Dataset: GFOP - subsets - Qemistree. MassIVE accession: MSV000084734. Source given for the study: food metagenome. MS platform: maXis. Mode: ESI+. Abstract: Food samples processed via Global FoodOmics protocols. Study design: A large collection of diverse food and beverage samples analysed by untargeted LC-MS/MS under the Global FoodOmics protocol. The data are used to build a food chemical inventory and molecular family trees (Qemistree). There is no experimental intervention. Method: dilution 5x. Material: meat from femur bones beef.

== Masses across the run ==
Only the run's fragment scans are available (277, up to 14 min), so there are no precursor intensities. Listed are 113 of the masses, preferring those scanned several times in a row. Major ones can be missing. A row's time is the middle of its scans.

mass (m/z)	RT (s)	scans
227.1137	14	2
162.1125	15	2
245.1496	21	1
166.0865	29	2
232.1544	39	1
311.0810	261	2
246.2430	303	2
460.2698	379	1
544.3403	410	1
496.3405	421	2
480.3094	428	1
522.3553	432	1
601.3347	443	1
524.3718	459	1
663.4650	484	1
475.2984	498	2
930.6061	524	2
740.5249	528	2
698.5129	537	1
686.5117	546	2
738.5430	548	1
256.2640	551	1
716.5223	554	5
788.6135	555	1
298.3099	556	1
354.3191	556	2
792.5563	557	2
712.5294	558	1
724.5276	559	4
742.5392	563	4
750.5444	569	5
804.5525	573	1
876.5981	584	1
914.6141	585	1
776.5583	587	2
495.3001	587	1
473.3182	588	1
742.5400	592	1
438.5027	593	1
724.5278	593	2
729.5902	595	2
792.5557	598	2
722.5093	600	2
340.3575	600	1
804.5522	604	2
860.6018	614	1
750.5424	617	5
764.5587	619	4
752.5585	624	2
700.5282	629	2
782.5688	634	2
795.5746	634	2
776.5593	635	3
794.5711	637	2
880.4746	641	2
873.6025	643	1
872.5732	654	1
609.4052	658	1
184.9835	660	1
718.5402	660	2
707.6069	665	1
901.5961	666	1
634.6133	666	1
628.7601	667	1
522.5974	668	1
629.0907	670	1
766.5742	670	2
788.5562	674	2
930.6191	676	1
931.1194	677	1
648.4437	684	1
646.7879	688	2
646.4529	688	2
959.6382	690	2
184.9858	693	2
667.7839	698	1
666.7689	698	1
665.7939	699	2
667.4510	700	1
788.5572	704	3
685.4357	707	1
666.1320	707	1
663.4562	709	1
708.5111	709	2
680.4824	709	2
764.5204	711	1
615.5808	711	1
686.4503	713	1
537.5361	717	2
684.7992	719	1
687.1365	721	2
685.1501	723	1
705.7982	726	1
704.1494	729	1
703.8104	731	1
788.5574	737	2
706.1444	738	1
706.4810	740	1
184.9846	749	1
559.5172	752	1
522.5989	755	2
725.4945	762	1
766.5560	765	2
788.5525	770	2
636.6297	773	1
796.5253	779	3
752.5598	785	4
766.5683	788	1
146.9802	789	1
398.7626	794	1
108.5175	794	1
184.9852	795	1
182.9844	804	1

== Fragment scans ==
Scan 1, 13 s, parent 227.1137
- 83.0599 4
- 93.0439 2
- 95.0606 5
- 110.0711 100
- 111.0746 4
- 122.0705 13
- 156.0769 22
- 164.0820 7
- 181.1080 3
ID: Level 2: Carnosine | C9H14N4O3 | [M+H]+ | C(N)CC(O)=NC(Cc1cnc[nH]1)C(=O)O. Class: Organic acids and derivatives / Peptidomimetics.
Peak formulas, by exact mass:
181.1080 = C8H13N4O+
164.0820 = C8H10N3O+
156.0769 = C6H10N3O2+
122.0705 = C6H8N3+
110.0711 = C5H8N3+ histidine immonium
95.0606 = C5H7N2+
93.0439 = C5H5N2+
83.0599 = C4H7N2+ from *Cc1cnc[nH]1

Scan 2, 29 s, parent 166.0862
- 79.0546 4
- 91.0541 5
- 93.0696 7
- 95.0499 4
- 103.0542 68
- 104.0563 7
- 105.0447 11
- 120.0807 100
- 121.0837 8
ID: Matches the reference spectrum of Phenylalanine. Formula C9H11NO2, ion [M+H]+, structure NC(Cc1ccccc1)C(=O)O. Class: Organic acids and derivatives / Carboxylic acids and derivatives.
Peak formulas, by exact mass:
120.0807 = C8H10N+ phenylalanine immonium
103.0542 = C8H7+
95.0499 = C6H7O+
93.0696 = C7H9+ from *Cc1ccccc1
91.0541 = C7H7+ benzyl/tropylium
79.0546 = C6H7+ from *c1ccccc1

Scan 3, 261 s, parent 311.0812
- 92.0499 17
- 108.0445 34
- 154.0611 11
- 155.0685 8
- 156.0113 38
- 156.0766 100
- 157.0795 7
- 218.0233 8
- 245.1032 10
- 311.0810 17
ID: [M+H]+ of C12H14N4O4S, probably Sulfadimethoxine, COc1cc(NS(=O)(=O)c2ccc(N)cc2)nc(OC)n1. Confidence 0.79. Class: Benzene and substituted derivatives.
Peak formulas, by exact mass:
311.0810 = C12H15N4O4S+ (precursor)
245.1032 = C12H13N4O2+
218.0233 = C6H8N3O4S+ from *S(=O)(=O)Nc1cc(OC)nc(OC)n1
156.0766 = C6H10N3O2+ from *Nc1cc(OC)nc(OC)n1
156.0113 = C6H6NO2S+ from *S(=O)(=O)c1ccc(N)cc1
154.0611 = C6H8N3O2+ from *Nc1cc(OC)nc(OC)n1
108.0445 = C6H6NO+
92.0499 = C6H6N+ from *c1ccc(N)cc1
Ranked candidates for C12H14N4O4S [M+H]+:
0.79 Sulfadimethoxine, COc1cc(NS(=O)(=O)c2ccc(N)cc2)nc(OC)n1
0.09 sulphamoprine, COc1cc(OC)nc(NS(=O)(=O)c2ccc(N)cc2)n1
0.05 Sulfadoxine, COc1ncnc(NS(=O)(=O)c2ccc(N)cc2)c1OC
0.07 something else

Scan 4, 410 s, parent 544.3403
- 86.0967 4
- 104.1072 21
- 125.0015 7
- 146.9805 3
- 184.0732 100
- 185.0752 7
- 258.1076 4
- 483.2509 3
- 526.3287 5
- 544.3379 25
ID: Probably LPC 20:4, C28H50NO7P, as [M+H]+. Confidence 0.89.
Peak formulas, by exact mass:
544.3379 = C28H51NO7P+ (precursor)
526.3287 = C28H49NO6P+
104.1072 = C5H14NO+
86.0967 = C5H12N+

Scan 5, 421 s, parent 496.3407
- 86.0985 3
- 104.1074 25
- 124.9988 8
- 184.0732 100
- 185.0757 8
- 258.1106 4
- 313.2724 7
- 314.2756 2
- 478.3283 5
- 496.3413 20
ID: LPC 16:0, C24H50NO7P, [M+H]+; lysophosphatidylcholine by its class-specific fragments.
Peak formulas, by exact mass:
496.3413 = C24H51NO7P+ (precursor)
478.3283 = C24H49NO6P+
313.2724 = C19H37O3+
104.1074 = C5H14NO+

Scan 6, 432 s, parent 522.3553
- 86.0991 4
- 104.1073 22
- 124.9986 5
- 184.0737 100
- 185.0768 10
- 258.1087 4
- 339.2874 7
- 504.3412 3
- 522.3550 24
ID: lysophosphatidylcholine; LPC 18:1; C26H52NO7P; [M+H]+.
Peak formulas, by exact mass:
522.3550 = C26H53NO7P+ (precursor)
104.1073 = C5H14NO+

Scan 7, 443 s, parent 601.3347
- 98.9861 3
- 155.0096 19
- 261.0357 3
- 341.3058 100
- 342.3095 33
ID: Probably LPI 18:0, C27H53O12P, as [M+H]+. This scan alone may not settle the call. Confidence 0.72.
Peak formulas, by exact mass:
341.3058 = C21H41O3+
155.0096 = C3H8O5P+

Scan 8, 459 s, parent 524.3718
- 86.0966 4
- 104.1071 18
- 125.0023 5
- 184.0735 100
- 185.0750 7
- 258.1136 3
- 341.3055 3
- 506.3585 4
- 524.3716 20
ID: Lipid: LPC 18:0 (C26H54NO7P, [M+H]+).
Peak formulas, by exact mass:
524.3716 = C26H55NO7P+ (precursor)
506.3585 = C26H53NO6P+
104.1071 = C5H14NO+
86.0966 = C5H12N+

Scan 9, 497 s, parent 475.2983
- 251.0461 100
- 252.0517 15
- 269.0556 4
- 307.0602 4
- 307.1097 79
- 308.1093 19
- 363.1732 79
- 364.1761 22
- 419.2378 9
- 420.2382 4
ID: C28H44O4P+; most likely C28H43O4P as [M+H]+. No structure assigned. Confidence 0.90. Class: Organic phosphoric acids and derivatives.
Peak formulas, by exact mass:
363.1732 = C20H28O4P+
307.1097 = C16H20O4P+
251.0461 = C12H12O4P+

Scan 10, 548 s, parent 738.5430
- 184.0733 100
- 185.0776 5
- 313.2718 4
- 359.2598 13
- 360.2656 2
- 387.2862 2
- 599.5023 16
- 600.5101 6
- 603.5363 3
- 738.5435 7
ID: ether phosphatidylcholine; PC O-34:5; C42H76NO7P; [M+H]+.
Peak formulas, by exact mass:
738.5435 = C42H77NO7P+ (precursor)
600.5101 = C35H71NO4P+
599.5023 = C39H67O4+
359.2598 = C23H35O3+

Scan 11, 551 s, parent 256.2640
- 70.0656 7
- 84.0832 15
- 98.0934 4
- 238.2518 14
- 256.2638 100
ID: C16H34NO+; most likely C16H33NO as [M+H]+. No structure assigned.

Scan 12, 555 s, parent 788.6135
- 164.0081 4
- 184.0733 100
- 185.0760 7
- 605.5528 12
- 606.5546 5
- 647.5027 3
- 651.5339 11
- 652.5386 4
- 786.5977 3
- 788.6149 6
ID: Level 3: PC 36:1 | C44H86NO8P | [M+H]+.
Peak formulas, by exact mass:
788.6149 = C44H87NO8P+ (precursor)
605.5528 = C39H73O4+

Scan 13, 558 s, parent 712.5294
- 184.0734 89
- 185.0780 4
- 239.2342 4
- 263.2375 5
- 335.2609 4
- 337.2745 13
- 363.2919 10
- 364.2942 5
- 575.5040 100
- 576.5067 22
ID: Lipid: PC O-32:4 (C40H74NO7P, [M+H]+).
Peak formulas, by exact mass:
575.5040 = C37H67O4+
337.2745 = C21H37O3+
263.2375 = C18H31O+

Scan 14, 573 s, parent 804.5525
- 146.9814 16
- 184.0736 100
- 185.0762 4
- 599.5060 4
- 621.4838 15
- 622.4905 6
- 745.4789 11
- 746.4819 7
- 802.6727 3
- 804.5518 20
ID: Lipid PC 38:7 (C46H78NO8P, [M+H]+); chains and positions are not fixed. Confidence 0.94.
Peak formulas, by exact mass:
804.5518 = C46H79NO8P+ (precursor)
745.4789 = C43H70O8P+
621.4838 = C34H70O7P+

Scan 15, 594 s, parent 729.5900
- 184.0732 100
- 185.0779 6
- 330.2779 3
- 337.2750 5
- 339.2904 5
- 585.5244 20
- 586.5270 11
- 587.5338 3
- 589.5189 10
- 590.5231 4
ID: sphingomyelin; SM 36:2;O2; C41H81N2O6P; [M+H]+.
Peak formulas, by exact mass:
585.5244 = C39H69O3+
339.2904 = C21H39O3+
337.2750 = C21H37O3+

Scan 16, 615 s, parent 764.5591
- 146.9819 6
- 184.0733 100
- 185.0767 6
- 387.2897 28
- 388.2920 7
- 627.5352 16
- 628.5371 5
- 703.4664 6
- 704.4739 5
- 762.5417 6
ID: C44H79NO7P+; most likely C44H78NO7P as [M+H]+. No structure assigned. Confidence 0.77.
Peak formulas, by exact mass:
627.5352 = C41H71O4+
387.2897 = C25H39O3+

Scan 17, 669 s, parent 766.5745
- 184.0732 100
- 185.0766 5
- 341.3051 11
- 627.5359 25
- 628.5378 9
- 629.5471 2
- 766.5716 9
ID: Level 3: PC O-36:5 | C44H80NO7P | [M+H]+.
Peak formulas, by exact mass:
766.5716 = C44H81NO7P+ (precursor)
627.5359 = C41H71O4+
341.3051 = C21H41O3+

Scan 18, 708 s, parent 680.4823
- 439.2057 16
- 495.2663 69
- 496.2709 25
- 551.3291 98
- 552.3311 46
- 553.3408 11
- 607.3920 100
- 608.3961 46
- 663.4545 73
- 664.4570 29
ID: [M+NH4]+ of C42H63O4P, probably Tris(2,4-di-tert-butylphenyl)phosphate, CC(C)(C)c1ccc(OP(=O)(Oc2ccc(C(C)(C)C)cc2C(C)(C)C)Oc2ccc(C(C)(C)C)cc2C(C)(C)C)c(C(C)(C)C)c1. Confidence 0.80. Class: Organic phosphoric acids and derivatives.
Peak formulas, by exact mass:
663.4545 = C42H64O4P+
607.3920 = C38H56O4P+
551.3291 = C34H48O4P+
495.2663 = C30H40O4P+
439.2057 = C26H32O4P+
Ranked candidates for C42H63O4P [M+NH4]+:
0.80 Tris(2,4-di-tert-butylphenyl)phosphate, CC(C)(C)c1ccc(OP(=O)(Oc2ccc(C(C)(C)C)cc2C(C)(C)C)Oc2ccc(C(C)(C)C)cc2C(C)(C)C)c(C(C)(C)C)c1
0.20 something else

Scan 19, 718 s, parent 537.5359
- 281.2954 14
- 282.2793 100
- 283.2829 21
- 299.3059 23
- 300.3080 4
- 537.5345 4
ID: Tentatively N-[2-(hexadecanoylamino)ethyl]hexadecanamide, CCCCCCCCCCCCCCCC(=O)NCCNC(=O)CCCCCCCCCCCCCCC or a related isomer (C34H68N2O2, [M+H]+). Confidence 0.68. Class: Fatty Acyls.
Peak formulas, by exact mass:
537.5345 = C34H69N2O2+ (precursor)
299.3059 = C18H39N2O+
282.2793 = C18H36NO+
281.2954 = C18H37N2+

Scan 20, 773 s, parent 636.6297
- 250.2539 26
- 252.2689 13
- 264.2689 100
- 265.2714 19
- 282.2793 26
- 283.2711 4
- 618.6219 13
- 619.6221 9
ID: Level 3: Cer 18:1;O2/23:0 | C41H81NO3 | [M+H]+.
Peak formulas, by exact mass:
618.6219 = C41H80NO2+
282.2793 = C18H36NO+
264.2689 = C18H34N+
252.2689 = C17H34N+
250.2539 = C17H32N+

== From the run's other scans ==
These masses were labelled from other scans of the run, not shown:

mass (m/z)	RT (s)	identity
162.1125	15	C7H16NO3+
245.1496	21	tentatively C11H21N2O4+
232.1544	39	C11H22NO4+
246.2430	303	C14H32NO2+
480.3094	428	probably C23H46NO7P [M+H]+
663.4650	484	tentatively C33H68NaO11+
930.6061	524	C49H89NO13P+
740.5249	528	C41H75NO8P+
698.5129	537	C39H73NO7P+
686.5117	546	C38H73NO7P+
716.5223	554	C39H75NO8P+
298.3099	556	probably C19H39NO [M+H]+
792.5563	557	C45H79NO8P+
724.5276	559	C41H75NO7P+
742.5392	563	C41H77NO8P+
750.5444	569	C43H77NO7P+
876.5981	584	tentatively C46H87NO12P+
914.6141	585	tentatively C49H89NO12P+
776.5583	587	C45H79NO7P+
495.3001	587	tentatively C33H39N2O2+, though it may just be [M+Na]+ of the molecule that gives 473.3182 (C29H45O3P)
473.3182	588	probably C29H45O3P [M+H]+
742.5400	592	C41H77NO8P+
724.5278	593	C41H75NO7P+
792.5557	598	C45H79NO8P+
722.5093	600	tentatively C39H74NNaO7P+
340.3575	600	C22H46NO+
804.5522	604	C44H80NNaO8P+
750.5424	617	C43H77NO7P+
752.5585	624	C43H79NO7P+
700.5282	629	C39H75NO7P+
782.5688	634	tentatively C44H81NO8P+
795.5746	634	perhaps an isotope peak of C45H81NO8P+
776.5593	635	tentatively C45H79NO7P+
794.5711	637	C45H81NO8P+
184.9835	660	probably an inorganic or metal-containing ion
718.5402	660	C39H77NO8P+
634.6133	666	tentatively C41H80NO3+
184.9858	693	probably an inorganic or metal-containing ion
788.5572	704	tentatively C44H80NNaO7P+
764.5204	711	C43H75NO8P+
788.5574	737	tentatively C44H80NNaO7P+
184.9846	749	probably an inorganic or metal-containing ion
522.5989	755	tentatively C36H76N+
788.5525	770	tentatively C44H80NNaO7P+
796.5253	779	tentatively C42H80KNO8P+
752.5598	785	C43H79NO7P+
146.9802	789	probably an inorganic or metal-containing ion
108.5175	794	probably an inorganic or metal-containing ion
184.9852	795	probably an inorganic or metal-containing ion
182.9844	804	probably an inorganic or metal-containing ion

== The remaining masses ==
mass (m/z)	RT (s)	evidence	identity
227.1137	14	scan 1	putatively Carnosine, C9H14N4O3 [M+H]+
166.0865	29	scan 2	putatively Phenylalanine, C9H11NO2 [M+H]+
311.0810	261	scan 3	likely Sulfadimethoxine, C12H14N4O4S [M+H]+, often an added standard
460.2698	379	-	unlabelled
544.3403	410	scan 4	likely LPC 20:4, C28H50NO7P [M+H]+
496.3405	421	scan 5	LPC 16:0, C24H50NO7P [M+H]+
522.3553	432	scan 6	LPC 18:1, C26H52NO7P [M+H]+
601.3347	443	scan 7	likely LPI 18:0, C27H53O12P [M+H]+
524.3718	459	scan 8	LPC 18:0, C26H54NO7P [M+H]+
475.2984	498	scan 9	probably C28H43O4P [M+H]+
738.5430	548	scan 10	PC O-34:5, C42H76NO7P [M+H]+
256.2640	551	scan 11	probably C16H33NO [M+H]+
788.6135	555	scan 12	PC 36:1, C44H86NO8P [M+H]+
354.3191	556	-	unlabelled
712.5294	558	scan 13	PC O-32:4, C40H74NO7P [M+H]+
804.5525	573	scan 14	PC 38:7, C46H78NO8P [M+H]+
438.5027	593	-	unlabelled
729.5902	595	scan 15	SM 36:2;O2, C41H81N2O6P [M+H]+
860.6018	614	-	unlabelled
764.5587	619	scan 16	probably C44H78NO7P [M+H]+
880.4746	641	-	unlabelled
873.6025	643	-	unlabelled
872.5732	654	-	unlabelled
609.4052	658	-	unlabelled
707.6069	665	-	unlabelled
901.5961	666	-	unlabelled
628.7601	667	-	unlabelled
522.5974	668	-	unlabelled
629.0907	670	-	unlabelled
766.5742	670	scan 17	PC O-36:5, C44H80NO7P [M+H]+
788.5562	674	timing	probably [M+Na]+ of the molecule that gives 766.5742 (PC O-36:5)
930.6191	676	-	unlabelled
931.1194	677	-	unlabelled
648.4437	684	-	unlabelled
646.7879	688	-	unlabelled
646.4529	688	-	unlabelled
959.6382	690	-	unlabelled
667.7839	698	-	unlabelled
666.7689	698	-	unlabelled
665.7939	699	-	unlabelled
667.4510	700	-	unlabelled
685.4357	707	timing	probably [M+Na]+ of the molecule that gives 680.4824 (likely Tris(2,4-di-tert-butylphenyl)phosphate), usually a lab contaminant
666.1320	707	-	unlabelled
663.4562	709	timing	probably [M+H]+ of the molecule that gives 680.4824 (likely Tris(2,4-di-tert-butylphenyl)phosphate), usually a lab contaminant
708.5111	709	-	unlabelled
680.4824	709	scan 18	likely Tris(2,4-di-tert-butylphenyl)phosphate, C42H63O4P [M+NH4]+, usually a lab contaminant
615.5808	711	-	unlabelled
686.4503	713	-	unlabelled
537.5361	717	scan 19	tentatively N-[2-(hexadecanoylamino)ethyl]hexadecanamide or an isomer, C34H68N2O2 [M+H]+, usually a lab contaminant
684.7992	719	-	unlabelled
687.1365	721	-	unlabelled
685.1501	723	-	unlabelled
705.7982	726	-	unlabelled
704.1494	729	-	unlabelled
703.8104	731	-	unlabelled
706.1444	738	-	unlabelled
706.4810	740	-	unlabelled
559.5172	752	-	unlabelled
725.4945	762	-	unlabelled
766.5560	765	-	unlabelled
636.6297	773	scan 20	Cer 18:1;O2/23:0, C41H81NO3 [M+H]+
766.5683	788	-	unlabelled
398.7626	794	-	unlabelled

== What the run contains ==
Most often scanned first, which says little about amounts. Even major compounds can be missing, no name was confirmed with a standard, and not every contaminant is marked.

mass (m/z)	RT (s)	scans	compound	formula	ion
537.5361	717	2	tentatively N-[2-(hexadecanoylamino)ethyl]hexadecanamide or an isomer, usually a lab contaminant	C34H68N2O2	[M+H]+
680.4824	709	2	likely Tris(2,4-di-tert-butylphenyl)phosphate, usually a lab contaminant	C42H63O4P	[M+NH4]+
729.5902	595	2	SM 36:2;O2	C41H81N2O6P	[M+H]+
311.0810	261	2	likely Sulfadimethoxine, often an added standard	C12H14N4O4S	[M+H]+
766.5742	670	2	PC O-36:5	C44H80NO7P	[M+H]+
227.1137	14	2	putatively Carnosine	C9H14N4O3	[M+H]+
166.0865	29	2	putatively Phenylalanine	C9H11NO2	[M+H]+
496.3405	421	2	LPC 16:0	C24H50NO7P	[M+H]+
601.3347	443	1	likely LPI 18:0	C27H53O12P	[M+H]+
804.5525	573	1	PC 38:7	C46H78NO8P	[M+H]+
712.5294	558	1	PC O-32:4	C40H74NO7P	[M+H]+
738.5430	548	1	PC O-34:5	C42H76NO7P	[M+H]+
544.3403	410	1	likely LPC 20:4	C28H50NO7P	[M+H]+
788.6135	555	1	PC 36:1	C44H86NO8P	[M+H]+
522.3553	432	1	LPC 18:1	C26H52NO7P	[M+H]+
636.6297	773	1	Cer 18:1;O2/23:0	C41H81NO3	[M+H]+
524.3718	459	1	LPC 18:0	C26H54NO7P	[M+H]+